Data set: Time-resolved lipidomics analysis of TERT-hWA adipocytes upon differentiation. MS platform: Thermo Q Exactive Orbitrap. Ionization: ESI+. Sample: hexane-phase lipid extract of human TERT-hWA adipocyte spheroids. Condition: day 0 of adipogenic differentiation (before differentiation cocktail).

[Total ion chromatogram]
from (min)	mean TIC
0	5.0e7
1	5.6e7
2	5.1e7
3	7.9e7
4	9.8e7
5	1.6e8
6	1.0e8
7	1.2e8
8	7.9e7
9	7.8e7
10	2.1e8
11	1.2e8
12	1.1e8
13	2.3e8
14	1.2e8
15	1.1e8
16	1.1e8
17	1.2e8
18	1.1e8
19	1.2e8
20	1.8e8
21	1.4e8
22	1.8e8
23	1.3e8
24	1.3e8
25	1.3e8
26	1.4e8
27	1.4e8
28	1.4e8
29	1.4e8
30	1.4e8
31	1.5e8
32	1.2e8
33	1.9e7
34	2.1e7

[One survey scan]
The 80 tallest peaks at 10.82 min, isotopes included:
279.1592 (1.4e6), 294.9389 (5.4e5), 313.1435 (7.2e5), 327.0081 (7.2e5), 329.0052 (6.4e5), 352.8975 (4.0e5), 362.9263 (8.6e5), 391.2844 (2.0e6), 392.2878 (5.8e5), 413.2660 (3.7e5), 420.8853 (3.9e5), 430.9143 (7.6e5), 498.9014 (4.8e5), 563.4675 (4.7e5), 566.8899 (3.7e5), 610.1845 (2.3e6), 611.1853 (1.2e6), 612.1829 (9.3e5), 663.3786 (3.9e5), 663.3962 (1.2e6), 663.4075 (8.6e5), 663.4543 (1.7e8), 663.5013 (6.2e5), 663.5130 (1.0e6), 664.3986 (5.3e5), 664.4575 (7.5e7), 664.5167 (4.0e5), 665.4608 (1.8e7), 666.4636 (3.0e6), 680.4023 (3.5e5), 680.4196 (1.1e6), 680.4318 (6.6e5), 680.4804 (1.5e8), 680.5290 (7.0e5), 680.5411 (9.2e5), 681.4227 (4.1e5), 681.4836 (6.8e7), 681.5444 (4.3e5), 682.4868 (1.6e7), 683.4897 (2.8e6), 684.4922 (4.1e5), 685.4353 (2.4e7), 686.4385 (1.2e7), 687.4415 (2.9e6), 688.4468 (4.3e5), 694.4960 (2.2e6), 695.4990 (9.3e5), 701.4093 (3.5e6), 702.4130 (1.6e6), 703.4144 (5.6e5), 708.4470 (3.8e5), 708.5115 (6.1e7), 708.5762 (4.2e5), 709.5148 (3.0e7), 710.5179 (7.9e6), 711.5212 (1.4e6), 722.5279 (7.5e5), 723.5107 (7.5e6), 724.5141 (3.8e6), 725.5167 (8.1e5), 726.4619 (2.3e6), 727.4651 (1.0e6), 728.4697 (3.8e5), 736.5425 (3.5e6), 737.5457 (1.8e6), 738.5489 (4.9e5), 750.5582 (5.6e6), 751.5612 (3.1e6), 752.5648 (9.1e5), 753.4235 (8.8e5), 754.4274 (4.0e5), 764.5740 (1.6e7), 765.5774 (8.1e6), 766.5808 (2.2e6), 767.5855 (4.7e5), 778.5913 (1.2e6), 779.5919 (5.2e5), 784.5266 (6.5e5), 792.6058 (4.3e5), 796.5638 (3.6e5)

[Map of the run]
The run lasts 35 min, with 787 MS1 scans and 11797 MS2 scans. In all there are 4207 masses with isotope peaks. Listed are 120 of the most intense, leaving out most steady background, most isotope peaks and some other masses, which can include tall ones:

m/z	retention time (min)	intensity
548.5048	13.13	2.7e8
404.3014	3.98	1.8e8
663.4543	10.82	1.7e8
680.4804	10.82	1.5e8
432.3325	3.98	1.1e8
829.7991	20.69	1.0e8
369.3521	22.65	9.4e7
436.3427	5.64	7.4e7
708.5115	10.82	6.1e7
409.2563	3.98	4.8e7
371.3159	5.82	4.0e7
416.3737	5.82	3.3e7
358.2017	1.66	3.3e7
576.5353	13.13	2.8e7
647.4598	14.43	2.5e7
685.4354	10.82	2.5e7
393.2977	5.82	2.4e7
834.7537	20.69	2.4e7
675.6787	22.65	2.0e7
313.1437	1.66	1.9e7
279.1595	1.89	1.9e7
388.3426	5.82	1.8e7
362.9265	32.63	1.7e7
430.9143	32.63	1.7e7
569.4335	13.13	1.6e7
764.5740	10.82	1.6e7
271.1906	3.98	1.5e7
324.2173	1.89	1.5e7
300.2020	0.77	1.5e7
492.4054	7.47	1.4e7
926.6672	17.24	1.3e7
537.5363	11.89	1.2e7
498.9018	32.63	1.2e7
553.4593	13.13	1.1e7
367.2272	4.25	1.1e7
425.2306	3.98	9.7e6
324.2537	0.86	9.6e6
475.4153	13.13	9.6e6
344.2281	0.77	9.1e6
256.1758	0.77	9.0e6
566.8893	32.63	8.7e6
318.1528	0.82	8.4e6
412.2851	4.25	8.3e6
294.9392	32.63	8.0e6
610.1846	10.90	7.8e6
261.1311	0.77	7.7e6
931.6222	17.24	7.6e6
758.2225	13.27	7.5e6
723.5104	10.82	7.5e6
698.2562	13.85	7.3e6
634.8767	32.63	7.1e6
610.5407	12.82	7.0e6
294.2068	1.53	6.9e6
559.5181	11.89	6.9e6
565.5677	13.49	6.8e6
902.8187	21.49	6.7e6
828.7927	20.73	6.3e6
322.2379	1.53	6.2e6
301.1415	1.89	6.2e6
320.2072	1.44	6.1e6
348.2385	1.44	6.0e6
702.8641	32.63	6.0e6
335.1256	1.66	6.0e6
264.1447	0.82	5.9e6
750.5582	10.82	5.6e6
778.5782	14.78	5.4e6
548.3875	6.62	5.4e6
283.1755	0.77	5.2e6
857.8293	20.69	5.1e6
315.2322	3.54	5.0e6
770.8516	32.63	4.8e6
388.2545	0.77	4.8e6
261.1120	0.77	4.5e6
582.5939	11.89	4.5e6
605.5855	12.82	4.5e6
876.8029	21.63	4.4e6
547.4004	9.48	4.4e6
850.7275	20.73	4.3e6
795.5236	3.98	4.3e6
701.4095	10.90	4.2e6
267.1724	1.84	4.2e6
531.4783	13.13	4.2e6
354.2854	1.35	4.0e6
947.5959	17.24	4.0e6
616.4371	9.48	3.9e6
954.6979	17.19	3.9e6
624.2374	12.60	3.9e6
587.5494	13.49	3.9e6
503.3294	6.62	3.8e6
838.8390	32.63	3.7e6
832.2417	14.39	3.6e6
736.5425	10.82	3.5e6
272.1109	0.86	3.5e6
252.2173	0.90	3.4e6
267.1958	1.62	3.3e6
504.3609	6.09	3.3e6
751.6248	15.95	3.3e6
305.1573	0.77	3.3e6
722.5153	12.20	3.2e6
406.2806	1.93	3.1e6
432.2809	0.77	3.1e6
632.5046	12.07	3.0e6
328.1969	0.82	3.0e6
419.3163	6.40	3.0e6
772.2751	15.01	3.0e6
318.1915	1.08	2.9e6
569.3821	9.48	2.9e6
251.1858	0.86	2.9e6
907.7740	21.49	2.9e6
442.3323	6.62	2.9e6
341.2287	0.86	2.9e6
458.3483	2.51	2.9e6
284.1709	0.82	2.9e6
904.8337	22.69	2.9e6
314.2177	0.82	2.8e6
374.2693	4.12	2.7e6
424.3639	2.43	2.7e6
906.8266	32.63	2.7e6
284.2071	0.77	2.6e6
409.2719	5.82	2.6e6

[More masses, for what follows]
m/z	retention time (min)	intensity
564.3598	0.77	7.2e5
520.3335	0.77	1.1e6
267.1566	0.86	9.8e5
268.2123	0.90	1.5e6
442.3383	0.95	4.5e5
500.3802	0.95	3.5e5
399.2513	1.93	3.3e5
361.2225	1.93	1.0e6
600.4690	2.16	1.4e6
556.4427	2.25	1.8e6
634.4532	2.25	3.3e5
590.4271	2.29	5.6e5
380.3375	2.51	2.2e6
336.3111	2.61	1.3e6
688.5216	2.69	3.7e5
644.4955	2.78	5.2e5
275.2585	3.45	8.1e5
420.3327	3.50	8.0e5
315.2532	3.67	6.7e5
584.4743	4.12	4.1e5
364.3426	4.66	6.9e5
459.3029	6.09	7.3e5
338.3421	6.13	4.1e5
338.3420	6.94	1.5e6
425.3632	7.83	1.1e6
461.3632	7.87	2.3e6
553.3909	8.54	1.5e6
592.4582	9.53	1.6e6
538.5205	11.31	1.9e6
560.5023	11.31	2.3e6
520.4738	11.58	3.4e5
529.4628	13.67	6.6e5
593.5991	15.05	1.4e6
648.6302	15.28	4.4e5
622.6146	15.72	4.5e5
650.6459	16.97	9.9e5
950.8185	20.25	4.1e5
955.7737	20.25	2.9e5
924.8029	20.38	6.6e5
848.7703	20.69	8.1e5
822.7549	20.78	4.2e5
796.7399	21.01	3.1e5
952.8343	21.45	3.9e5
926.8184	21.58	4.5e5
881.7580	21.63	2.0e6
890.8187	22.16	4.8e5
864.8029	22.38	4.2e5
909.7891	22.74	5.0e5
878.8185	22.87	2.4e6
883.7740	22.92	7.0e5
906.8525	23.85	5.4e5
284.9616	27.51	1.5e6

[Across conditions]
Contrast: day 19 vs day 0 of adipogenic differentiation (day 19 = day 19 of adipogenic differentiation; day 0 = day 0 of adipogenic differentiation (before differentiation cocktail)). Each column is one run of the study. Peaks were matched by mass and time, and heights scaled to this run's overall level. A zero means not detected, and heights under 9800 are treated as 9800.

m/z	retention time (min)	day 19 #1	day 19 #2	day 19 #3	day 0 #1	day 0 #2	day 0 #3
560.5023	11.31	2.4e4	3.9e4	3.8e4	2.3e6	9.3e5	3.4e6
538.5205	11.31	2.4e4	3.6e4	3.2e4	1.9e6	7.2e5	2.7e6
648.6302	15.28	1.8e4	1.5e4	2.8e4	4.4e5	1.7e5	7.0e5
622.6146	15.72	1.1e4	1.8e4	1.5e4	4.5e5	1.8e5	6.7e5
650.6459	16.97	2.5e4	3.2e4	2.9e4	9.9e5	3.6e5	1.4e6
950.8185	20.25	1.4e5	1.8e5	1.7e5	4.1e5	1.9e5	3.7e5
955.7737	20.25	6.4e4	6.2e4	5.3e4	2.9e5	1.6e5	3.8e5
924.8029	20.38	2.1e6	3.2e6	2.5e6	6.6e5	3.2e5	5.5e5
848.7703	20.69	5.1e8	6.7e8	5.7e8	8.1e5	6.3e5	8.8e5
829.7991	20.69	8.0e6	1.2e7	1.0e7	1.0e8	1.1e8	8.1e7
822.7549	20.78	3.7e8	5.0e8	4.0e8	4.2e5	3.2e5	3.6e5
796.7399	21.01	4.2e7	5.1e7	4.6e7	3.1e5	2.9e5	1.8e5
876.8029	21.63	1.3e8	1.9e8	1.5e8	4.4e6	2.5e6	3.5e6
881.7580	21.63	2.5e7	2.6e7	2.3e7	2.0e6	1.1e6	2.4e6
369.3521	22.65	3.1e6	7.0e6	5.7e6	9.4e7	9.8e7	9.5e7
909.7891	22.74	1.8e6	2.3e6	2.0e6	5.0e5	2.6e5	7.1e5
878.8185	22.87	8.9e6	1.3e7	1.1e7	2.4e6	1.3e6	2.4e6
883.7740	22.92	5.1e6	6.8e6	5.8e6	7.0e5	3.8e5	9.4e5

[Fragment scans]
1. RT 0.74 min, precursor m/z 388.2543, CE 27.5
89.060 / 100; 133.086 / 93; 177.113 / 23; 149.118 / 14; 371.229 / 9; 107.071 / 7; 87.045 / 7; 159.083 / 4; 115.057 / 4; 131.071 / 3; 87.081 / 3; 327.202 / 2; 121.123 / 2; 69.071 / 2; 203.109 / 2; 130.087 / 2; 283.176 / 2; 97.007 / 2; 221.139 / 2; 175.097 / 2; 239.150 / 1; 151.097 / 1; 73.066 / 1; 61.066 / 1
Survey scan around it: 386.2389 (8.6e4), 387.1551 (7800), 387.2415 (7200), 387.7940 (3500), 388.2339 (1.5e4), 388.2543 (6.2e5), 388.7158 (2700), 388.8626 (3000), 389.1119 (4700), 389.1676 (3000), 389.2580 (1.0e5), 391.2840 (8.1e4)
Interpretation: [M+NH4]+ of C16H34O9, probably Octaethylene glycol, OCCOCCOCCOCCOCCOCCOCCOCCO. Confidence 0.89. Likely class: Organooxygen compounds.
Fragment ions:
371.229 C16H35O9+ loss of NH3
177.113 C8H17O4+
149.118 C7H17O3+
133.086 C6H13O3+
107.071 C4H11O3+
89.060 C4H9O2+
87.045 C4H7O2+
Ranked candidates for C16H34O9 [M+NH4]+:
Octaethylene glycol, OCCOCCOCCOCCOCCOCCOCCOCCO (89%)
none of these (11%)

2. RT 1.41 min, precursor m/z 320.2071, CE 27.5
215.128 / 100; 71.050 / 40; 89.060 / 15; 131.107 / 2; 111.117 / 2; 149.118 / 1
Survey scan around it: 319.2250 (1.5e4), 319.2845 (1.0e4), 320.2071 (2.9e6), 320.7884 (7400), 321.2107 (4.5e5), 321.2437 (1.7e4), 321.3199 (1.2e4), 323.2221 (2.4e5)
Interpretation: [M+NH4]+ of C15H26O6, probably Tributyrin (C4:0), CCCC(=O)OCC(COC(=O)CCC)OC(=O)CCC. Confidence 0.80.
Fragment ions:
215.128 C11H19O4+
89.060 C4H9O2+
71.050 C4H7O+
Ranked candidates for C15H26O6 [M+NH4]+:
Tributyrin (C4:0), CCCC(=O)OCC(COC(=O)CCC)OC(=O)CCC (80%)
2,3-bis(2-methylpropanoyloxy)propyl 2-methylpropanoate, CC(C)C(=O)OCC(COC(=O)C(C)C)OC(=O)C(C)C (4%)
none of these (16%)

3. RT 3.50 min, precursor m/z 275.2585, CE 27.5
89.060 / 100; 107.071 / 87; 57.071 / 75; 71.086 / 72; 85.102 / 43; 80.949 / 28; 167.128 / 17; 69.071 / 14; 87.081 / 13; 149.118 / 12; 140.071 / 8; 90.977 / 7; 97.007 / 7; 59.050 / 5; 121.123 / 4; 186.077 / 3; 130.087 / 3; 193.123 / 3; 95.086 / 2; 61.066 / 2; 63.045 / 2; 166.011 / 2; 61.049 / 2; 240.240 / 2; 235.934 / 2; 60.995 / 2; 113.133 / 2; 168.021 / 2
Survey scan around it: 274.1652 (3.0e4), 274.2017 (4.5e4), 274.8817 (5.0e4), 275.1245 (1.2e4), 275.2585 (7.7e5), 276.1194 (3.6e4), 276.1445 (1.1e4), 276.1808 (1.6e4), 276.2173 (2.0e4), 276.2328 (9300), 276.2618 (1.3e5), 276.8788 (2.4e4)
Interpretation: Likely 2-(2-dodecoxyethoxy)ethanol, CCCCCCCCCCCCOCCOCCO or a close isomer (C16H34O3, [M+H]+). Confidence 0.75. Likely class: Organooxygen compounds.
Fragment ions:
149.118 C7H17O3+
107.071 C4H11O3+
87.081 C5H11O+
85.102 C6H13+
71.086 C5H11+
69.071 C5H9+
59.050 C3H7O+
57.071 C4H9+

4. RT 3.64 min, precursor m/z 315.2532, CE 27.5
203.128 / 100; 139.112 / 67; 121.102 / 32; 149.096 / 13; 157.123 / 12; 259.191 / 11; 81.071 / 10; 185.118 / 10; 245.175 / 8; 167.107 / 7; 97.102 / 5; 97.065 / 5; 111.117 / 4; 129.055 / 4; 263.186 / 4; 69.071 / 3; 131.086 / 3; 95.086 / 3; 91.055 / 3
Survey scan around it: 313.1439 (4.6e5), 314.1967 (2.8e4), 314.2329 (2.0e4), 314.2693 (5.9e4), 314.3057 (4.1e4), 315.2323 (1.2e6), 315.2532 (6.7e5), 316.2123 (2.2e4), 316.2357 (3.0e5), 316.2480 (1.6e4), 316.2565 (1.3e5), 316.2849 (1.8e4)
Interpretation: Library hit: Dibutyl sebacate; C18H34O4; [M+H]+; CCCCOC(=O)CCCCCCCCC(=O)OCCCC.
Fragment ions:
259.191 C14H27O4+ loss of C4H8
203.128 C10H19O4+
185.118 C10H17O3+
167.107 C10H15O2+
157.123 C9H17O2+
149.096 C10H13O+
139.112 C9H15O+
131.086 C10H11+
121.102 C9H13+
111.117 C8H15+
97.102 C7H13+
97.065 C6H9O+
81.071 C6H9+
69.071 C5H9+

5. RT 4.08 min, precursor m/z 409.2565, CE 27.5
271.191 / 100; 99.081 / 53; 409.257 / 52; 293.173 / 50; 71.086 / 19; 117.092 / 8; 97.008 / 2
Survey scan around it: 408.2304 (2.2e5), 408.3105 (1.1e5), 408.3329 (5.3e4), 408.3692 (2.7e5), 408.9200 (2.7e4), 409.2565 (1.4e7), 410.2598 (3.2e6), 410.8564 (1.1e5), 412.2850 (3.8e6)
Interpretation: [M+Na]+ of C21H38O6, probably Tricaproin (C6:0), CCCCCC(=O)OCC(COC(=O)CCCCC)OC(=O)CCCCC. Confidence 0.71. Likely class: Glycerolipids.
Fragment ions:
409.257 C21H38NaO6+ precursor
293.173 C15H26NaO4+
271.191 C15H27O4+
117.092 C6H13O2+
99.081 C6H11O+
71.086 C5H11+
Ranked candidates for C21H38O6 [M+Na]+:
Tricaproin (C6:0), CCCCCC(=O)OCC(COC(=O)CCCCC)OC(=O)CCCCC (71%)
2,3-bis(2-methylpentanoyloxy)propyl 2-methylpentanoate, CCCC(C)C(=O)OCC(COC(=O)C(C)CCC)OC(=O)C(C)CCC (4%)
2,3-bis(2-ethylbutanoyloxy)propyl 2-ethylbutanoate, CCC(CC)C(=O)OCC(COC(=O)C(CC)CC)OC(=O)C(CC)CC (4%)
none of these (21%)

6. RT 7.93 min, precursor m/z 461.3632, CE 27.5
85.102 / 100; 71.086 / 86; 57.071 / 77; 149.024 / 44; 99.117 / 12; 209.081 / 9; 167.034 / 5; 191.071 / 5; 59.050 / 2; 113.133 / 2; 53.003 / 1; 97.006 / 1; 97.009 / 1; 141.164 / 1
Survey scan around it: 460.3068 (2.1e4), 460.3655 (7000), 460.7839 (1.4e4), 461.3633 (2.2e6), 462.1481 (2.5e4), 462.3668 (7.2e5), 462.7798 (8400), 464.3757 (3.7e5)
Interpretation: [M+H]+ of C29H48O4; a weak lead is CC(C)CCCCCCCCOC(=O)c1ccccc1C(=O)OCCCCCCCC(C)C or something close to it. Confidence 0.51. Likely class: Benzene and substituted derivatives.
Fragment ions:
209.081 C11H13O4+
191.071 C11H11O3+
167.034 C8H7O4+
149.024 C8H5O3+
99.117 C7H15+
85.102 C6H13+
71.086 C5H11+
57.071 C4H9+
Ranked candidates for C29H48O4 [M+H]+:
CC(C)CCCCCCCCOC(=O)c1ccccc1C(=O)OCCCCCCCC(C)C (16%)
1-O-decyl 2-O-undecyl benzene-1,2-dicarboxylate, CCCCCCCCCCCOC(=O)c1ccccc1C(=O)OCCCCCCCCCC (8%)
CC(C)CCCCCCCCCCOC(=O)c1ccccc1C(=O)OCCCCCC(C)C (5%)
1-O-decyl 2-O-(9-methyldecyl) benzene-1,2-dicarboxylate, CCCCCCCCCCOC(=O)c1ccccc1C(=O)OCCCCCCCCC(C)C (4%)
2-O-(8-methylnonyl) 1-O-undecyl benzene-1,2-dicarboxylate, CCCCCCCCCCCOC(=O)c1ccccc1C(=O)OCCCCCCCC(C)C (3%)
none of these (64%)

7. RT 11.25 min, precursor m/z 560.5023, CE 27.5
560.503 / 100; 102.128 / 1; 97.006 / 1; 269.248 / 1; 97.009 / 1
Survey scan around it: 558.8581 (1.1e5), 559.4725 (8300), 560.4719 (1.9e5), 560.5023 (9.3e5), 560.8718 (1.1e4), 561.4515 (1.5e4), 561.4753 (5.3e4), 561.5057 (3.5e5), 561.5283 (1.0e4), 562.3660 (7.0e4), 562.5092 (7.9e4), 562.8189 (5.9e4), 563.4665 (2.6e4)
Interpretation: A weak lead: Cer 34:1;O2, C34H67NO3, [M+Na]+. Another ion of the same compound would help confirm this. Confidence 0.52.
Fragment ions:
560.503 C34H67NNaO3+ precursor
269.248 C17H33O2+
102.128 C6H16N+

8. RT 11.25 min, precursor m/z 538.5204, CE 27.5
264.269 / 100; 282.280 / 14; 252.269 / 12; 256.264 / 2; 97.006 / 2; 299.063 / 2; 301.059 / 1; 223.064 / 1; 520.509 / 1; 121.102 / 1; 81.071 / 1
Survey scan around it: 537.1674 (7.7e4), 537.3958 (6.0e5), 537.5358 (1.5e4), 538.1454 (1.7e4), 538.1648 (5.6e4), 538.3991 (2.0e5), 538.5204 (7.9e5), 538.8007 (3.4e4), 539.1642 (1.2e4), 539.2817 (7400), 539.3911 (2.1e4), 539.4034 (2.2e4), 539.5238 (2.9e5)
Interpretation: Appears at about the same time as scan 7, and together they fit one molecule, C34H67NO3, as [M+Na]+ there and [M+H]+ here. [M+H]+ of Cer 18:1;O2/16:0, C34H67NO3 (rule-based lipid annotation).
Fragment ions:
282.280 C18H36NO+
264.269 C18H34N+
252.269 C17H34N+

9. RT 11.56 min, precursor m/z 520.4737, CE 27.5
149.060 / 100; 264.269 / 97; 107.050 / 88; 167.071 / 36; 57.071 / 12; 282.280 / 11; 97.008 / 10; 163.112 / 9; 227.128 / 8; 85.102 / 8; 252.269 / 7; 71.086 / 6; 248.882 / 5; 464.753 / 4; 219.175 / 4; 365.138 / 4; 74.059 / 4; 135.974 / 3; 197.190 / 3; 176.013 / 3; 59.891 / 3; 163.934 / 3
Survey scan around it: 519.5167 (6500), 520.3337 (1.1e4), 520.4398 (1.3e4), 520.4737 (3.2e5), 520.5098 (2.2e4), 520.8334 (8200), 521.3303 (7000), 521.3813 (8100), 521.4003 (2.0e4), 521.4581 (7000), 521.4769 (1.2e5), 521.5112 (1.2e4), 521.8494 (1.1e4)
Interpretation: Lipid: Cer 18:1;O2/15:2 (C33H61NO3, [M+H]+).
Fragment ions:
282.280 C18H36NO+
264.269 C18H34N+
252.269 C17H34N+
167.071 C9H11O3+
163.112 C11H15O+
149.060 C9H9O2+
107.050 C7H7O+
85.102 C6H13+
71.086 C5H11+
57.071 C4H9+

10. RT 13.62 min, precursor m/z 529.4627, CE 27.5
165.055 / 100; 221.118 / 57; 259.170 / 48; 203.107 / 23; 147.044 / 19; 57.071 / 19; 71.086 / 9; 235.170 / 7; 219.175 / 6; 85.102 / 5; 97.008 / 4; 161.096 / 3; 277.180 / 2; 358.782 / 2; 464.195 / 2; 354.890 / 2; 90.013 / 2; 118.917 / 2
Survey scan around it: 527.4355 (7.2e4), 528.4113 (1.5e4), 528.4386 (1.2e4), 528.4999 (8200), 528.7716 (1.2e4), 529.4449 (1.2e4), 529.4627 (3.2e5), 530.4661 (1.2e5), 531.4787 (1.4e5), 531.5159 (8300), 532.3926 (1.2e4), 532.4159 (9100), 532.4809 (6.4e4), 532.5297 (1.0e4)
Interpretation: [M+H]+ of C35H60O3; a weak lead is CCCCCCCCCCCCCCCCCCOC(=O)C=Cc1cc(C(C)(C)C)c(O)c(C(C)(C)C)c1 or something close to it. Confidence 0.69.
Fragment ions:
259.170 C17H23O2+
235.170 C15H23O2+
221.118 C13H17O3+
219.175 C15H23O+
203.107 C13H15O2+
165.055 C9H9O3+
147.044 C9H7O2+
85.102 C6H13+
71.086 C5H11+
57.071 C4H9+

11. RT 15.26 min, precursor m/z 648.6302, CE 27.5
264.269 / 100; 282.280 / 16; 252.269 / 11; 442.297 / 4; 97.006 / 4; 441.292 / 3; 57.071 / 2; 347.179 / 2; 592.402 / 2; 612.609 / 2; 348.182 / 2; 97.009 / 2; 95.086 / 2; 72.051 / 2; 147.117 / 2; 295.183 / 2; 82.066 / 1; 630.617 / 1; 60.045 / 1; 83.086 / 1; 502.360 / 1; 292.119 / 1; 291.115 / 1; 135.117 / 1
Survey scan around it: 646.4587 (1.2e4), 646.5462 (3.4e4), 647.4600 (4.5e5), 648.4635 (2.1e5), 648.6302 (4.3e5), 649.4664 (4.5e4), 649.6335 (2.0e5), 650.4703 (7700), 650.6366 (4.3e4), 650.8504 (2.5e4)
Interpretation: The fragments point to ceramide: Cer 18:1;O2/24:1, C42H81NO3, [M+H]+.
Fragment ions:
282.280 C18H36NO+
264.269 C18H34N+
252.269 C17H34N+

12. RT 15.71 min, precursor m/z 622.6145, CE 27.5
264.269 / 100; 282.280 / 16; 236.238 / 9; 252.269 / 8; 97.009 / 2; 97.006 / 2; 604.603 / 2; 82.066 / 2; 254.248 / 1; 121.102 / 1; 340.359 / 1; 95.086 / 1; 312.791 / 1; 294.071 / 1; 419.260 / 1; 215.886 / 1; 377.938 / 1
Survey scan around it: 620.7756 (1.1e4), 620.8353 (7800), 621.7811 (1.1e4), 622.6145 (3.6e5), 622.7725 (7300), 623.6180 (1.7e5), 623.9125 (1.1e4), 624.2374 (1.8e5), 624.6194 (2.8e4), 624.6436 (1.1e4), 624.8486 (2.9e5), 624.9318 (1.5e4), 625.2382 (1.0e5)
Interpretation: Level 3: Cer 18:1;O2/22:0 | C40H79NO3 | [M+H]+.
Fragment ions:
282.280 C18H36NO+
264.269 C18H34N+
252.269 C17H34N+
236.238 C16H30N+

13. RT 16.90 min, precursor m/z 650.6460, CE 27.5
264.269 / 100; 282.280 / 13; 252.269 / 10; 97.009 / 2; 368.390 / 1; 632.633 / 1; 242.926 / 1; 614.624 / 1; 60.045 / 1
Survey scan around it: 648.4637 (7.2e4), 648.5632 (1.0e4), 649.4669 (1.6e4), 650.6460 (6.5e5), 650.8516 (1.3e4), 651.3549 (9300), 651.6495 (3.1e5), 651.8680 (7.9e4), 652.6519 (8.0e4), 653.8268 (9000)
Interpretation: Lipid: Cer 18:1;O2/24:0 (C42H83NO3, [M+H]+).
Fragment ions:
282.280 C18H36NO+
264.269 C18H34N+
252.269 C17H34N+

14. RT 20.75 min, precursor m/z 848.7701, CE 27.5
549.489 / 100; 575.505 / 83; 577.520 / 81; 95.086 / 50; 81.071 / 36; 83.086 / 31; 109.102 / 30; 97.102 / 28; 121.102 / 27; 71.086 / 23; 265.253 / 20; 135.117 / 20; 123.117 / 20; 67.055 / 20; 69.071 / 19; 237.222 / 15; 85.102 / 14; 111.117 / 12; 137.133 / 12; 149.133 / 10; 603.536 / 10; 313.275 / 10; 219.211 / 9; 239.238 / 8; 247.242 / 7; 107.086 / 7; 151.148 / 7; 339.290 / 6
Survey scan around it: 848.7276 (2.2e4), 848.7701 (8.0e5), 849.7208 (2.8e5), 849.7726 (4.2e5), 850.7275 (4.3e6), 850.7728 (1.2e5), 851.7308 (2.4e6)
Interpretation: [M+NH4]+ of TG 50:2, C53H98O6 (rule-based lipid annotation).
Fragment ions:
603.536 C39H71O4+
577.520 C37H69O4+
575.505 C37H67O4+
549.489 C35H65O4+
339.290 C21H39O3+
313.275 C19H37O3+
265.253 C18H33O+
247.242 C18H31+
239.238 C16H31O+
237.222 C16H29O+
219.211 C16H27+
151.148 C11H19+
149.133 C11H17+
137.133 C10H17+
135.117 C10H15+
123.117 C9H15+
121.102 C9H13+
111.117 C8H15+
109.102 C8H13+
107.086 C8H11+
97.102 C7H13+
95.086 C7H11+
85.102 C6H13+
83.086 C6H11+
81.071 C6H9+
71.086 C5H11+
69.071 C5H9+
67.055 C5H7+

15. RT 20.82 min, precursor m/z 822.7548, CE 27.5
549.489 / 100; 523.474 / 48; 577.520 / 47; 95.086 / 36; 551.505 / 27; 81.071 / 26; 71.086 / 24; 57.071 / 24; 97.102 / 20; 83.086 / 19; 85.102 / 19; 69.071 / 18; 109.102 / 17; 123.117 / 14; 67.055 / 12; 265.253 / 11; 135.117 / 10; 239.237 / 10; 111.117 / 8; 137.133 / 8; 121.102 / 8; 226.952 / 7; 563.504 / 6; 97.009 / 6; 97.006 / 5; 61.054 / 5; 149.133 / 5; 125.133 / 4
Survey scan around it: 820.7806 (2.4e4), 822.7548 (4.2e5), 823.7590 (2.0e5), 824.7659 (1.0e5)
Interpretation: triacylglycerol; TG 48:1; C51H96O6; [M+NH4]+.
Fragment ions:
577.520 C37H69O4+
563.504 C36H67O4+
551.505 C35H67O4+
549.489 C35H65O4+
523.474 C33H63O4+
265.253 C18H33O+
239.237 C16H31O+
149.133 C11H17+
137.133 C10H17+
135.117 C10H15+
125.133 C9H17+
123.117 C9H15+
121.102 C9H13+
111.117 C8H15+
109.102 C8H13+
97.102 C7H13+
95.086 C7H11+
85.102 C6H13+
83.086 C6H11+
81.071 C6H9+
71.086 C5H11+
69.071 C5H9+
67.055 C5H7+
57.071 C4H9+

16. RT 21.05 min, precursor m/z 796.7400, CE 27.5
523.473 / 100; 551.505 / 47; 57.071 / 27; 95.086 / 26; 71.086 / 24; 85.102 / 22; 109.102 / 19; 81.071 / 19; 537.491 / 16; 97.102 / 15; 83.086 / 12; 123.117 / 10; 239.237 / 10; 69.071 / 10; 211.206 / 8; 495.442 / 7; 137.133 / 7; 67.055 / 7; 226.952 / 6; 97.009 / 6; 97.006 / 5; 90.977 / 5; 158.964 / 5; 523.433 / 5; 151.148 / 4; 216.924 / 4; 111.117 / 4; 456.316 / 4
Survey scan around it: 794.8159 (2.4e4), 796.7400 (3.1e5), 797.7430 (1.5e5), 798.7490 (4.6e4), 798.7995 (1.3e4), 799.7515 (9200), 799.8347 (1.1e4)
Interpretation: triacylglycerol; TG 46:0; C49H94O6; [M+NH4]+.
Fragment ions:
551.505 C35H67O4+
523.473 C33H63O4+
495.442 C31H59O4+
239.237 C16H31O+
211.206 C14H27O+
137.133 C10H17+
123.117 C9H15+
109.102 C8H13+
97.102 C7H13+
95.086 C7H11+
85.102 C6H13+
83.086 C6H11+
81.071 C6H9+
71.086 C5H11+
69.071 C5H9+
67.055 C5H7+
57.071 C4H9+

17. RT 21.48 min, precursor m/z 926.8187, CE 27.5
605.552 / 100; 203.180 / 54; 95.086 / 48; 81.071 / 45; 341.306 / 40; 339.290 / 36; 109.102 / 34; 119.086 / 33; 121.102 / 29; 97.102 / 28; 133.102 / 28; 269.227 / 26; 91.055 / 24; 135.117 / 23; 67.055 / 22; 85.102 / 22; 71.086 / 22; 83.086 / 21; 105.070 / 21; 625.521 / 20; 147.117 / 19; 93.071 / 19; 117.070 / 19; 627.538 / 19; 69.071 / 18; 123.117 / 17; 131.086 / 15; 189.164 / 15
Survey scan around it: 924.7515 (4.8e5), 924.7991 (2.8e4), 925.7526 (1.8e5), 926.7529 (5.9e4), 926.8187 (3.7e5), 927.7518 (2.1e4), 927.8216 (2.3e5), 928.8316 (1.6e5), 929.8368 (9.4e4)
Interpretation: triacylglycerol; TG 56:5; C59H104O6; [M+NH4]+.
Fragment ions:
625.521 C41H69O4+
605.552 C39H73O4+
341.306 C21H41O3+
339.290 C21H39O3+
269.227 C20H29+
203.180 C15H23+
189.164 C14H21+
147.117 C11H15+
135.117 C10H15+
133.102 C10H13+
131.086 C10H11+
123.117 C9H15+
121.102 C9H13+
119.086 C9H11+
117.070 C9H9+
109.102 C8H13+
105.070 C8H9+
97.102 C7H13+
95.086 C7H11+
93.071 C7H9+
91.055 C7H7+
85.102 C6H13+
83.086 C6H11+
81.071 C6H9+
71.086 C5H11+
69.071 C5H9+
67.055 C5H7+

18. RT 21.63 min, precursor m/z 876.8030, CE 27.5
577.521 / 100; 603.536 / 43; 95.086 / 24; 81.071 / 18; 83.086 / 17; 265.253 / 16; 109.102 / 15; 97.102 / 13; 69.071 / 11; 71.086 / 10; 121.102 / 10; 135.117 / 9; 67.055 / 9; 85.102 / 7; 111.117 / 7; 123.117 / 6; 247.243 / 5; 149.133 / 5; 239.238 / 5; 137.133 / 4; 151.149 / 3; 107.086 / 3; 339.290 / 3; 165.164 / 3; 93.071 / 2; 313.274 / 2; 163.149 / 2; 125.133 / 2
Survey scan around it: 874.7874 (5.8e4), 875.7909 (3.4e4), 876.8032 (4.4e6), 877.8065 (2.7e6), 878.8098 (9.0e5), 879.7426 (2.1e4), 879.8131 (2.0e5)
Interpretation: [M+NH4]+ of TG 52:2, C55H102O6 (rule-based lipid annotation). Sum composition; the individual chains are not resolved.
Fragment ions:
603.536 C39H71O4+
577.521 C37H69O4+
265.253 C18H33O+
247.243 C18H31+
239.238 C16H31O+
149.133 C11H17+
135.117 C10H15+
123.117 C9H15+
121.102 C9H13+
111.117 C8H15+
109.102 C8H13+
97.102 C7H13+
95.086 C7H11+
85.102 C6H13+
83.086 C6H11+
81.071 C6H9+
71.086 C5H11+
69.071 C5H9+
67.055 C5H7+

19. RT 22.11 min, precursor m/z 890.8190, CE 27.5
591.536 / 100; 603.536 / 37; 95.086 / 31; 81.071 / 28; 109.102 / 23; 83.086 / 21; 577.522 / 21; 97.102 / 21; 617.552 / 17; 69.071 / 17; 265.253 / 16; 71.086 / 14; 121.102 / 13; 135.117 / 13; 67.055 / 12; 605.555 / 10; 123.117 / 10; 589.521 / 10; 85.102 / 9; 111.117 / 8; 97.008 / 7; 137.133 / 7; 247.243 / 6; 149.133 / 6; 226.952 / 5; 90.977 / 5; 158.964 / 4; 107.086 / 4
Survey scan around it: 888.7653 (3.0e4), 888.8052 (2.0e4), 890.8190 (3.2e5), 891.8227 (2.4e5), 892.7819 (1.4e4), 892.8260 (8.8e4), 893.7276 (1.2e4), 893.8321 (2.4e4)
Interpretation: [M+NH4]+ of TG 53:2, C56H104O6 (rule-based lipid annotation).
Fragment ions:
617.552 C40H73O4+
603.536 C39H71O4+
591.536 C38H71O4+
589.521 C38H69O4+
577.522 C37H69O4+
265.253 C18H33O+
247.243 C18H31+
149.133 C11H17+
137.133 C10H17+
135.117 C10H15+
123.117 C9H15+
121.102 C9H13+
111.117 C8H15+
109.102 C8H13+
97.102 C7H13+
95.086 C7H11+
85.102 C6H13+
83.086 C6H11+
81.071 C6H9+
71.086 C5H11+
69.071 C5H9+
67.055 C5H7+

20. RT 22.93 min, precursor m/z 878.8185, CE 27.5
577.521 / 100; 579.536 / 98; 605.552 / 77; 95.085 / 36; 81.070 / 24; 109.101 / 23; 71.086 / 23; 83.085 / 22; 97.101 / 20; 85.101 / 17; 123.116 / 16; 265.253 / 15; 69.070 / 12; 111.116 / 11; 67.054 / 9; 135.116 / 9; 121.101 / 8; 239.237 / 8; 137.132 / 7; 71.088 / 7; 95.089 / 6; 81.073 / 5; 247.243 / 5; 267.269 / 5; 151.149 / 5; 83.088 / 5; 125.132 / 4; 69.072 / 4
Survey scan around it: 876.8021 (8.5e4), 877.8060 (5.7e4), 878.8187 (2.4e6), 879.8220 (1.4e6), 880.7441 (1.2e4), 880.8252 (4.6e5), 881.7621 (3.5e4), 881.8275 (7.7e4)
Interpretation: Lipid: TG 52:1 (C55H104O6, [M+NH4]+).
Fragment ions:
605.552 C39H73O4+
579.536 C37H71O4+
577.521 C37H69O4+
267.269 C18H35O+
265.253 C18H33O+
247.243 C18H31+
239.237 C16H31O+
151.149 C11H19+
135.116 C10H15+
125.132 C9H17+
123.116 C9H15+
121.101 C9H13+
111.116 C8H15+
109.101 C8H13+
97.101 C7H13+
95.085 C7H11+
85.101 C6H13+
83.085 C6H11+
81.070 C6H9+
71.086 C5H11+
69.070 C5H9+
67.054 C5H7+

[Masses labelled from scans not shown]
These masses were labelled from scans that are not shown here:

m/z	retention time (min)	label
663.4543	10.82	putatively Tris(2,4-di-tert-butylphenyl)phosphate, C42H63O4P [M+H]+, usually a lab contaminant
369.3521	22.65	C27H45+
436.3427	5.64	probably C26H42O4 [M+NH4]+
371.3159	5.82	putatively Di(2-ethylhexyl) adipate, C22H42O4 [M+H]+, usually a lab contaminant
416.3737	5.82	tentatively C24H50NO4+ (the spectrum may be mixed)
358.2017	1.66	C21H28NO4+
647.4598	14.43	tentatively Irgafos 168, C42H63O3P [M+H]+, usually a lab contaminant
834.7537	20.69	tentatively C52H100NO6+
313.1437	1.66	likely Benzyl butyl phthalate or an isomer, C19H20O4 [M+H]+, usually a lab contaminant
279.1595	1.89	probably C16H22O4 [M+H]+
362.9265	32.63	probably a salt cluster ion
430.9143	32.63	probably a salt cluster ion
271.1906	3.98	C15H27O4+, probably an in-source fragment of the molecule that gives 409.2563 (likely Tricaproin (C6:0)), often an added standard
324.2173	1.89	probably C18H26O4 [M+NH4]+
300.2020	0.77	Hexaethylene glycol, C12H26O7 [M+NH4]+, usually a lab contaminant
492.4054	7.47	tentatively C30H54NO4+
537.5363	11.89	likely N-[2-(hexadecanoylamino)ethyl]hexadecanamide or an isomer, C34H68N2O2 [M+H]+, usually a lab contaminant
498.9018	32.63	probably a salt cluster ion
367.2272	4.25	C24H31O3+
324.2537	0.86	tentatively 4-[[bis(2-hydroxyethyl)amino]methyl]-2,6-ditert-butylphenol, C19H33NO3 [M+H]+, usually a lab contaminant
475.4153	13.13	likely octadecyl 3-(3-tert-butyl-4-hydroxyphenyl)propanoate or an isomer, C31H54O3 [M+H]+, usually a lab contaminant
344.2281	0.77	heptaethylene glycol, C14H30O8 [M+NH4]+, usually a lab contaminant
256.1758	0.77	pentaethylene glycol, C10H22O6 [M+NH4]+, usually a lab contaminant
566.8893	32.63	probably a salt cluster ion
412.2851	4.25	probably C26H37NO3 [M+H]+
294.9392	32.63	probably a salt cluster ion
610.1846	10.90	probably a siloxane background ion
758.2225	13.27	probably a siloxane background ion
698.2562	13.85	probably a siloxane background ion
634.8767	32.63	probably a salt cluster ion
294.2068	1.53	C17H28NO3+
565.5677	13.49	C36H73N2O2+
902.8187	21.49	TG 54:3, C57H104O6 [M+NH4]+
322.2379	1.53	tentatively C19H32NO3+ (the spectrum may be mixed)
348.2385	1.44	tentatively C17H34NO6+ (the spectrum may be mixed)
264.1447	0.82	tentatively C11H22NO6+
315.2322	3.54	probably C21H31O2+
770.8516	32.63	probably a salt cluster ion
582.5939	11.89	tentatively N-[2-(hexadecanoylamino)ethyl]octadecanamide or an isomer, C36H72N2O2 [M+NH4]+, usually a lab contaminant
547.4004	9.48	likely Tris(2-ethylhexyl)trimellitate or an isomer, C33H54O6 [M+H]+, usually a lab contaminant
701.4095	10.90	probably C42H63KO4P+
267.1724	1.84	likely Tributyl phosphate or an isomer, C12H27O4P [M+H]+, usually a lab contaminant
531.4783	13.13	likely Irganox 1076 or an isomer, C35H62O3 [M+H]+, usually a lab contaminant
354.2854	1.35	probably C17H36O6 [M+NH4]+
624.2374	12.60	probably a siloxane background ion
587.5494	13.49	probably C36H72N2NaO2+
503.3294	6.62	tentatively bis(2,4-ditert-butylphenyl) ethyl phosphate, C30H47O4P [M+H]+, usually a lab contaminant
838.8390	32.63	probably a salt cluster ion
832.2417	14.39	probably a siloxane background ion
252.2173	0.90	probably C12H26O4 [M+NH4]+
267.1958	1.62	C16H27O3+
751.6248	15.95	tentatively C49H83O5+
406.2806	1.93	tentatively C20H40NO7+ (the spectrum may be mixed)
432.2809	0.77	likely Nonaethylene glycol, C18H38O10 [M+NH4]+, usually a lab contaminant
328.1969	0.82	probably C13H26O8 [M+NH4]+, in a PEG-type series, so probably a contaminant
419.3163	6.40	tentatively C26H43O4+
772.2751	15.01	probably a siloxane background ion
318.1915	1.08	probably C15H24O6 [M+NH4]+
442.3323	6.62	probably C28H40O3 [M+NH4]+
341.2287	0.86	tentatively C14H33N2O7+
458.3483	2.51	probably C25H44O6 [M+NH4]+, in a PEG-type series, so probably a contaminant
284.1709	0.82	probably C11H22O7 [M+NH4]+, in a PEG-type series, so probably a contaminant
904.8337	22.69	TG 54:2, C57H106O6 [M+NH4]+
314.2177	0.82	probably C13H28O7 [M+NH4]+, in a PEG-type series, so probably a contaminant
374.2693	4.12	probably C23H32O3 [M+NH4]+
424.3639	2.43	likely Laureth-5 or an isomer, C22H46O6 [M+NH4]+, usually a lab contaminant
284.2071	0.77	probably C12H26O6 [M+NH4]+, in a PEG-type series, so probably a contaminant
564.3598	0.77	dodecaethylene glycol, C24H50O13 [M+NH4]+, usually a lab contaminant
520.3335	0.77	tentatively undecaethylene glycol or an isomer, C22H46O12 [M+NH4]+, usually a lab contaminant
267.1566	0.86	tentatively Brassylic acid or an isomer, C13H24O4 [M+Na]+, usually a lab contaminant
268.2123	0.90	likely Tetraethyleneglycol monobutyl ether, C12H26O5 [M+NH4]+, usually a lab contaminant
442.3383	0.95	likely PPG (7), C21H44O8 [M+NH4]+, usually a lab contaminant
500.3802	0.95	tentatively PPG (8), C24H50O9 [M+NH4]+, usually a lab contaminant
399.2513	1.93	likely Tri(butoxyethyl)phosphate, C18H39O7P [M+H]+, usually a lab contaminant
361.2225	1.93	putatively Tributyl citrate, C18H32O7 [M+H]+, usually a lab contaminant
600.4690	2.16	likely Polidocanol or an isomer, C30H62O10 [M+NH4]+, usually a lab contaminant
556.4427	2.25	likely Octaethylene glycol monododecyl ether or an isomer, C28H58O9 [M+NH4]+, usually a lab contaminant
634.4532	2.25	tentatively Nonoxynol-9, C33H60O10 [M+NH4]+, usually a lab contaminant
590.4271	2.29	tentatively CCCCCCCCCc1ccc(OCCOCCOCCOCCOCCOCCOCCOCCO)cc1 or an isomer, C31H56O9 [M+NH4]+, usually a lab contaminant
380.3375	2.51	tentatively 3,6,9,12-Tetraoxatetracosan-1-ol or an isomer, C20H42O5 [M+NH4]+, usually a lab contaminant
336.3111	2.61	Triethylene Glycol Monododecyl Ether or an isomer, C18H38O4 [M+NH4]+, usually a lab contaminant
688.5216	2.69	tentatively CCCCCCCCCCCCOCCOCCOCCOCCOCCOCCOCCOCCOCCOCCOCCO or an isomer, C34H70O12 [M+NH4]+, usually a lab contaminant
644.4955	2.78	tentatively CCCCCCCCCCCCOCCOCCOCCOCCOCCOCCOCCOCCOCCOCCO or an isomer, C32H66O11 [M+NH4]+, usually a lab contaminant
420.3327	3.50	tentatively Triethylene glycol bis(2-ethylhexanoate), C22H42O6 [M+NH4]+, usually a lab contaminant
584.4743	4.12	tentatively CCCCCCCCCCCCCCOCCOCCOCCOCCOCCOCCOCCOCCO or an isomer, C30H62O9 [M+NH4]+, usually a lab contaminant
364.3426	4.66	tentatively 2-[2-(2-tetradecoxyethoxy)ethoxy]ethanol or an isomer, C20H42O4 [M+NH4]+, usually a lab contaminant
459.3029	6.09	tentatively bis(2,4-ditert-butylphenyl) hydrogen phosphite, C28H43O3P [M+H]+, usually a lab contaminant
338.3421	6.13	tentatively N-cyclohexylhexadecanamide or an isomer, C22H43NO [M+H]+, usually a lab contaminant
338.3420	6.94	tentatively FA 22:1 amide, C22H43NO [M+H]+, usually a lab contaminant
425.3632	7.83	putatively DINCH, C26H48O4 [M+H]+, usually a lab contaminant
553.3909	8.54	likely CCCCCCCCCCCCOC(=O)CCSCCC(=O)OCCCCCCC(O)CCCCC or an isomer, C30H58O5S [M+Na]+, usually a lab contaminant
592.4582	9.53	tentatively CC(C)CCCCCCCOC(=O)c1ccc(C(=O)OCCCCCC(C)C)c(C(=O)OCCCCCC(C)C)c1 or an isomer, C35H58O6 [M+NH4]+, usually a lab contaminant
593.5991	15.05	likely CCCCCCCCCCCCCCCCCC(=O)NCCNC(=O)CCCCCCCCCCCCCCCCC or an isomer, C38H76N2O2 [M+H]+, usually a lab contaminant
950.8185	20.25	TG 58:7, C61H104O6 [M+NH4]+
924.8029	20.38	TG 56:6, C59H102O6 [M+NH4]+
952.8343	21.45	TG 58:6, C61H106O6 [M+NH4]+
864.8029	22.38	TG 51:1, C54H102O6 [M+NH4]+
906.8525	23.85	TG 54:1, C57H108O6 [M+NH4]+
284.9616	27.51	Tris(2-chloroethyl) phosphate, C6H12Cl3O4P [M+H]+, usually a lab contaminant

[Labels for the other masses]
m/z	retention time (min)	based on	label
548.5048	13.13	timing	probably [M+NH4]+ of the molecule that gives 531.4783 (likely Irganox 1076 or an isomer), usually a lab contaminant
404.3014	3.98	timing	probably [M+NH4]+ of the molecule that gives 409.2563 (likely Tricaproin (C6:0)), often an added standard
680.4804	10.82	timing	probably [M+NH4]+ of the molecule that gives 663.4543 (putatively Tris(2,4-di-tert-butylphenyl)phosphate), usually a lab contaminant
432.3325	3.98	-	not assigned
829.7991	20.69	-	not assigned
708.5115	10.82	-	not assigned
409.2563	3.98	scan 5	likely Tricaproin (C6:0), C21H38O6 [M+Na]+, often an added standard
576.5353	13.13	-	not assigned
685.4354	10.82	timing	probably [M+Na]+ of the molecule that gives 663.4543 (putatively Tris(2,4-di-tert-butylphenyl)phosphate), usually a lab contaminant
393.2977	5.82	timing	probably [M+Na]+ of the molecule that gives 371.3159 (putatively Di(2-ethylhexyl) adipate), usually a lab contaminant
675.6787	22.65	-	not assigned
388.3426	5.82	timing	probably [M+NH4]+ of the molecule that gives 371.3159 (putatively Di(2-ethylhexyl) adipate), usually a lab contaminant
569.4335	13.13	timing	probably [M+K]+ of the molecule that gives 531.4783 (likely Irganox 1076 or an isomer), usually a lab contaminant
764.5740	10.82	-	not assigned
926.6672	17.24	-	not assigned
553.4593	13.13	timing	probably [M+Na]+ of the molecule that gives 531.4783 (likely Irganox 1076 or an isomer), usually a lab contaminant
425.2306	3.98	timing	probably [M+K]+ of the molecule that gives 409.2563 (likely Tricaproin (C6:0)), often an added standard
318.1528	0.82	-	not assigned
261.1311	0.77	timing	probably [M+Na]+ of the molecule that gives 256.1758 (pentaethylene glycol), usually a lab contaminant
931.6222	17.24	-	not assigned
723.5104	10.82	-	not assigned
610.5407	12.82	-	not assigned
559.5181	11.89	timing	probably [M+Na]+ of the molecule that gives 537.5363 (likely N-[2-(hexadecanoylamino)ethyl]hexadecanamide or an isomer), usually a lab contaminant
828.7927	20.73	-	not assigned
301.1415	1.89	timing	probably [M+Na]+ of the molecule that gives 279.1595 (C16H22O4)
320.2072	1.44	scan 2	likely Tributyrin (C4:0), C15H26O6 [M+NH4]+
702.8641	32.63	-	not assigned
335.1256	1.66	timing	probably [M+Na]+ of the molecule that gives 313.1437 (likely Benzyl butyl phthalate or an isomer), usually a lab contaminant
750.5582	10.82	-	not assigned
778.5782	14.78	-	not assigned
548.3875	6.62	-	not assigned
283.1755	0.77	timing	probably [M+H]+ of the molecule that gives 300.2020 (Hexaethylene glycol), usually a lab contaminant
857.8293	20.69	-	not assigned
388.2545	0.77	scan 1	likely Octaethylene glycol, C16H34O9 [M+NH4]+, usually a lab contaminant
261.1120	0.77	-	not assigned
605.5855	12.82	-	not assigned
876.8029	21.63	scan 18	TG 52:2, C55H102O6 [M+NH4]+
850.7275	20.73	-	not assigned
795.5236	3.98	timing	probably [2M+Na]+ of the molecule that gives 409.2563 (likely Tricaproin (C6:0)), often an added standard
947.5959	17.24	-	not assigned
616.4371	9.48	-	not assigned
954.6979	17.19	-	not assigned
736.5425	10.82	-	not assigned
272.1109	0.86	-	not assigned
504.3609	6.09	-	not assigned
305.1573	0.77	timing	probably [M+Na]+ of the molecule that gives 300.2020 (Hexaethylene glycol), usually a lab contaminant
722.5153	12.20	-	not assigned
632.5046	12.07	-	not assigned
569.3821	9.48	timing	probably [M+Na]+ of the molecule that gives 547.4004 (likely Tris(2-ethylhexyl)trimellitate or an isomer), usually a lab contaminant
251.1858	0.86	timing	probably [M+H]+ of the molecule that gives 268.2123 (likely Tetraethyleneglycol monobutyl ether), usually a lab contaminant
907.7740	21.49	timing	probably [M+Na]+ of the molecule that gives 902.8187 (TG 54:3)
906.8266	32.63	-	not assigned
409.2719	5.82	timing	probably [M+K]+ of the molecule that gives 371.3159 (putatively Di(2-ethylhexyl) adipate), usually a lab contaminant
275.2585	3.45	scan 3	likely 2-(2-dodecoxyethoxy)ethanol or an isomer, C16H34O3 [M+H]+, usually a lab contaminant
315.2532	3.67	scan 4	putatively Dibutyl sebacate, C18H34O4 [M+H]+, usually a lab contaminant
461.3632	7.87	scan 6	tentatively CC(C)CCCCCCCCOC(=O)c1ccccc1C(=O)OCCCCCCCC(C)C or an isomer, C29H48O4 [M+H]+, usually a lab contaminant
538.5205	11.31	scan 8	Cer 18:1;O2/16:0, C34H67NO3 [M+H]+
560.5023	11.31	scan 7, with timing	probably [M+Na]+ of the molecule that gives 538.5205 (Cer 18:1;O2/16:0)
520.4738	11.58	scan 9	Cer 18:1;O2/15:2, C33H61NO3 [M+H]+
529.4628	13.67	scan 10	tentatively CCCCCCCCCCCCCCCCCCOC(=O)C=Cc1cc(C(C)(C)C)c(O)c(C(C)(C)C)c1 or an isomer, C35H60O3 [M+H]+, usually a lab contaminant
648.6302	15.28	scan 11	Cer 18:1;O2/24:1, C42H81NO3 [M+H]+
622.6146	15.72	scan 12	Cer 18:1;O2/22:0, C40H79NO3 [M+H]+
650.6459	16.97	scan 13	Cer 18:1;O2/24:0, C42H83NO3 [M+H]+
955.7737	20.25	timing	probably [M+Na]+ of the molecule that gives 950.8185 (TG 58:7)
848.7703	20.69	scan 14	TG 50:2, C53H98O6 [M+NH4]+
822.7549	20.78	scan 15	TG 48:1, C51H96O6 [M+NH4]+
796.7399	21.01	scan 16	TG 46:0, C49H94O6 [M+NH4]+
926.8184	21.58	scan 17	TG 56:5, C59H104O6 [M+NH4]+
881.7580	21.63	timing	probably [M+Na]+ of the molecule that gives 876.8029 (TG 52:2)
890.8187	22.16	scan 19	TG 53:2, C56H104O6 [M+NH4]+
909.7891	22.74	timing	probably [M+Na]+ of the molecule that gives 904.8337 (TG 54:2)
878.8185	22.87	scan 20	TG 52:1, C55H104O6 [M+NH4]+
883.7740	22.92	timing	probably [M+Na]+ of the molecule that gives 878.8185 (TG 52:1)

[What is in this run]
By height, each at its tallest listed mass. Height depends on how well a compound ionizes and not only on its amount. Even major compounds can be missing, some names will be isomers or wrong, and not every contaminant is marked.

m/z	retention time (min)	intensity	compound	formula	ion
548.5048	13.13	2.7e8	likely Irganox 1076 or an isomer, usually a lab contaminant	C35H62O3	probably [M+NH4]+
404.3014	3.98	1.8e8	likely Tricaproin (C6:0), often an added standard	C21H38O6	probably [M+NH4]+
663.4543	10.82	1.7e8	putatively Tris(2,4-di-tert-butylphenyl)phosphate, usually a lab contaminant	C42H63O4P	[M+H]+
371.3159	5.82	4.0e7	putatively Di(2-ethylhexyl) adipate, usually a lab contaminant	C22H42O4	[M+H]+
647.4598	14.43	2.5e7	tentatively Irgafos 168, usually a lab contaminant	C42H63O3P	[M+H]+
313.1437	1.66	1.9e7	likely Benzyl butyl phthalate or an isomer, usually a lab contaminant	C19H20O4	[M+H]+
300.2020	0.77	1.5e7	Hexaethylene glycol, usually a lab contaminant	C12H26O7	[M+NH4]+
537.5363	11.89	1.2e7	likely N-[2-(hexadecanoylamino)ethyl]hexadecanamide or an isomer, usually a lab contaminant	C34H68N2O2	[M+H]+
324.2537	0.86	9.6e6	tentatively 4-[[bis(2-hydroxyethyl)amino]methyl]-2,6-ditert-butylphenol, usually a lab contaminant	C19H33NO3	[M+H]+
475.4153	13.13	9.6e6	likely octadecyl 3-(3-tert-butyl-4-hydroxyphenyl)propanoate or an isomer, usually a lab contaminant	C31H54O3	[M+H]+
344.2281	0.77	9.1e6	heptaethylene glycol, usually a lab contaminant	C14H30O8	[M+NH4]+
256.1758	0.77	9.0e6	pentaethylene glycol, usually a lab contaminant	C10H22O6	[M+NH4]+
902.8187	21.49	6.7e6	TG 54:3	C57H104O6	[M+NH4]+
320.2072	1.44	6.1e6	likely Tributyrin (C4:0)	C15H26O6	[M+NH4]+
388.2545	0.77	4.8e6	likely Octaethylene glycol, usually a lab contaminant	C16H34O9	[M+NH4]+
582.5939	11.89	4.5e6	tentatively N-[2-(hexadecanoylamino)ethyl]octadecanamide or an isomer, usually a lab contaminant	C36H72N2O2	[M+NH4]+
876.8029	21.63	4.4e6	TG 52:2	C55H102O6	[M+NH4]+
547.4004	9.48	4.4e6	likely Tris(2-ethylhexyl)trimellitate or an isomer, usually a lab contaminant	C33H54O6	[M+H]+
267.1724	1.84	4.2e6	likely Tributyl phosphate or an isomer, usually a lab contaminant	C12H27O4P	[M+H]+
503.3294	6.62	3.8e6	tentatively bis(2,4-ditert-butylphenyl) ethyl phosphate, usually a lab contaminant	C30H47O4P	[M+H]+
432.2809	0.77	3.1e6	likely Nonaethylene glycol, usually a lab contaminant	C18H38O10	[M+NH4]+
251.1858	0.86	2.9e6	likely Tetraethyleneglycol monobutyl ether, usually a lab contaminant	C12H26O5	probably [M+H]+
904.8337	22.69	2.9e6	TG 54:2	C57H106O6	[M+NH4]+
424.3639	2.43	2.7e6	likely Laureth-5 or an isomer, usually a lab contaminant	C22H46O6	[M+NH4]+
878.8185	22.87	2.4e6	TG 52:1	C55H104O6	[M+NH4]+
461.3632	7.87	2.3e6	tentatively CC(C)CCCCCCCCOC(=O)c1ccccc1C(=O)OCCCCCCCC(C)C or an isomer, usually a lab contaminant	C29H48O4	[M+H]+
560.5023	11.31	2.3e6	Cer 18:1;O2/16:0	C34H67NO3	probably [M+Na]+
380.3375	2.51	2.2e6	tentatively 3,6,9,12-Tetraoxatetracosan-1-ol or an isomer, usually a lab contaminant	C20H42O5	[M+NH4]+
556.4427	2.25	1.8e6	likely Octaethylene glycol monododecyl ether or an isomer, usually a lab contaminant	C28H58O9	[M+NH4]+
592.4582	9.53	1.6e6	tentatively CC(C)CCCCCCCOC(=O)c1ccc(C(=O)OCCCCCC(C)C)c(C(=O)OCCCCCC(C)C)c1 or an isomer, usually a lab contaminant	C35H58O6	[M+NH4]+
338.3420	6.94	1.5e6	tentatively FA 22:1 amide, usually a lab contaminant	C22H43NO	[M+H]+
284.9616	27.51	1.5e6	Tris(2-chloroethyl) phosphate, usually a lab contaminant	C6H12Cl3O4P	[M+H]+
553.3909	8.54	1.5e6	likely CCCCCCCCCCCCOC(=O)CCSCCC(=O)OCCCCCCC(O)CCCCC or an isomer, usually a lab contaminant	C30H58O5S	[M+Na]+
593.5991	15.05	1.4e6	likely CCCCCCCCCCCCCCCCCC(=O)NCCNC(=O)CCCCCCCCCCCCCCCCC or an isomer, usually a lab contaminant	C38H76N2O2	[M+H]+
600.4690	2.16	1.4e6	likely Polidocanol or an isomer, usually a lab contaminant	C30H62O10	[M+NH4]+
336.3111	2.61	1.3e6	Triethylene Glycol Monododecyl Ether or an isomer, usually a lab contaminant	C18H38O4	[M+NH4]+
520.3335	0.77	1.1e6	tentatively undecaethylene glycol or an isomer, usually a lab contaminant	C22H46O12	[M+NH4]+
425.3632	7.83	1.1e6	putatively DINCH, usually a lab contaminant	C26H48O4	[M+H]+
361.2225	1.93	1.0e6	putatively Tributyl citrate, usually a lab contaminant	C18H32O7	[M+H]+
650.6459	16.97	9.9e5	Cer 18:1;O2/24:0	C42H83NO3	[M+H]+
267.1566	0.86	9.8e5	tentatively Brassylic acid or an isomer, usually a lab contaminant	C13H24O4	[M+Na]+
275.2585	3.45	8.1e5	likely 2-(2-dodecoxyethoxy)ethanol or an isomer, usually a lab contaminant	C16H34O3	[M+H]+
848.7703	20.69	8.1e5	TG 50:2	C53H98O6	[M+NH4]+
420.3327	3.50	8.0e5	tentatively Triethylene glycol bis(2-ethylhexanoate), usually a lab contaminant	C22H42O6	[M+NH4]+
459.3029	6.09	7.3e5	tentatively bis(2,4-ditert-butylphenyl) hydrogen phosphite, usually a lab contaminant	C28H43O3P	[M+H]+
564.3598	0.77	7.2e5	dodecaethylene glycol, usually a lab contaminant	C24H50O13	[M+NH4]+
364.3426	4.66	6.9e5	tentatively 2-[2-(2-tetradecoxyethoxy)ethoxy]ethanol or an isomer, usually a lab contaminant	C20H42O4	[M+NH4]+
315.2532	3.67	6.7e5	putatively Dibutyl sebacate, usually a lab contaminant	C18H34O4	[M+H]+
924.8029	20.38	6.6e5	TG 56:6	C59H102O6	[M+NH4]+
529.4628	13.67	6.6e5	tentatively CCCCCCCCCCCCCCCCCCOC(=O)C=Cc1cc(C(C)(C)C)c(O)c(C(C)(C)C)c1 or an isomer, usually a lab contaminant	C35H60O3	[M+H]+
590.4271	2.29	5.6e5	tentatively CCCCCCCCCc1ccc(OCCOCCOCCOCCOCCOCCOCCOCCO)cc1 or an isomer, usually a lab contaminant	C31H56O9	[M+NH4]+
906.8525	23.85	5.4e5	TG 54:1	C57H108O6	[M+NH4]+
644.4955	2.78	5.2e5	tentatively CCCCCCCCCCCCOCCOCCOCCOCCOCCOCCOCCOCCOCCOCCO or an isomer, usually a lab contaminant	C32H66O11	[M+NH4]+
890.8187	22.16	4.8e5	TG 53:2	C56H104O6	[M+NH4]+
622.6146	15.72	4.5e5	Cer 18:1;O2/22:0	C40H79NO3	[M+H]+
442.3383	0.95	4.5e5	likely PPG (7), usually a lab contaminant	C21H44O8	[M+NH4]+
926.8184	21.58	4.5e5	TG 56:5	C59H104O6	[M+NH4]+
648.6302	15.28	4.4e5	Cer 18:1;O2/24:1	C42H81NO3	[M+H]+
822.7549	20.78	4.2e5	TG 48:1	C51H96O6	[M+NH4]+
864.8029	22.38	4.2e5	TG 51:1	C54H102O6	[M+NH4]+
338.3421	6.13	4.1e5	tentatively N-cyclohexylhexadecanamide or an isomer, usually a lab contaminant	C22H43NO	[M+H]+
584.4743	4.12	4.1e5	tentatively CCCCCCCCCCCCCCOCCOCCOCCOCCOCCOCCOCCOCCO or an isomer, usually a lab contaminant	C30H62O9	[M+NH4]+
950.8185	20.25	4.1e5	TG 58:7	C61H104O6	[M+NH4]+
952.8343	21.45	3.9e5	TG 58:6	C61H106O6	[M+NH4]+
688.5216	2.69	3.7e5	tentatively CCCCCCCCCCCCOCCOCCOCCOCCOCCOCCOCCOCCOCCOCCOCCO or an isomer, usually a lab contaminant	C34H70O12	[M+NH4]+
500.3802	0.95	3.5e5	tentatively PPG (8), usually a lab contaminant	C24H50O9	[M+NH4]+
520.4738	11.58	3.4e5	Cer 18:1;O2/15:2	C33H61NO3	[M+H]+
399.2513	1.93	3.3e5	likely Tri(butoxyethyl)phosphate, usually a lab contaminant	C18H39O7P	[M+H]+
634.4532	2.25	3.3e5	tentatively Nonoxynol-9, usually a lab contaminant	C33H60O10	[M+NH4]+

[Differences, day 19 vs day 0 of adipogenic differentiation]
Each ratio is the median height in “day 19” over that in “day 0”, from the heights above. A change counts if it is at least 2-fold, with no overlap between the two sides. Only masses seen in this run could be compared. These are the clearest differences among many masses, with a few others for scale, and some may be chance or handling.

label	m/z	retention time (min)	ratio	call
TG 48:1, C51H96O6 [M+NH4]+	822.7549	20.78	1100	more in day 19
TG 50:2, C53H98O6 [M+NH4]+	848.7703	20.69	700	more in day 19
TG 46:0, C49H94O6 [M+NH4]+	796.7399	21.01	160	more in day 19
TG 52:2, C55H102O6 [M+NH4]+	876.8029	21.63	43	more in day 19
probably [M+Na]+ of the molecule that gives 876.8029 (TG 52:2)	881.7580	21.63	12	more in day 19
probably [M+Na]+ of the molecule that gives 878.8185 (TG 52:1)	883.7740	22.92	8.3	more in day 19
TG 52:1, C55H104O6 [M+NH4]+	878.8185	22.87	4.6	more in day 19
TG 56:6, C59H102O6 [M+NH4]+	924.8029	20.38	4.5	more in day 19
probably [M+Na]+ of the molecule that gives 904.8337 (TG 54:2)	909.7891	22.74	4	more in day 19
TG 58:7, C61H104O6 [M+NH4]+	950.8185	20.25	0.46	less in day 19
probably [M+Na]+ of the molecule that gives 950.8185 (TG 58:7)	955.7737	20.25	0.21	less in day 19
not assigned	829.7991	20.69	0.1	less in day 19
C27H45+	369.3521	22.65	0.06	less in day 19
Cer 18:1;O2/24:1, C42H81NO3 [M+H]+	648.6302	15.28	0.041	less in day 19
Cer 18:1;O2/22:0, C40H79NO3 [M+H]+	622.6146	15.72	0.033	less in day 19
Cer 18:1;O2/24:0, C42H83NO3 [M+H]+	650.6459	16.97	0.029	less in day 19
Cer 18:1;O2/16:0, C34H67NO3 [M+H]+	538.5205	11.31	0.017	less in day 19
probably [M+Na]+ of the molecule that gives 538.5205 (Cer 18:1;O2/16:0)	560.5023	11.31	0.017	less in day 19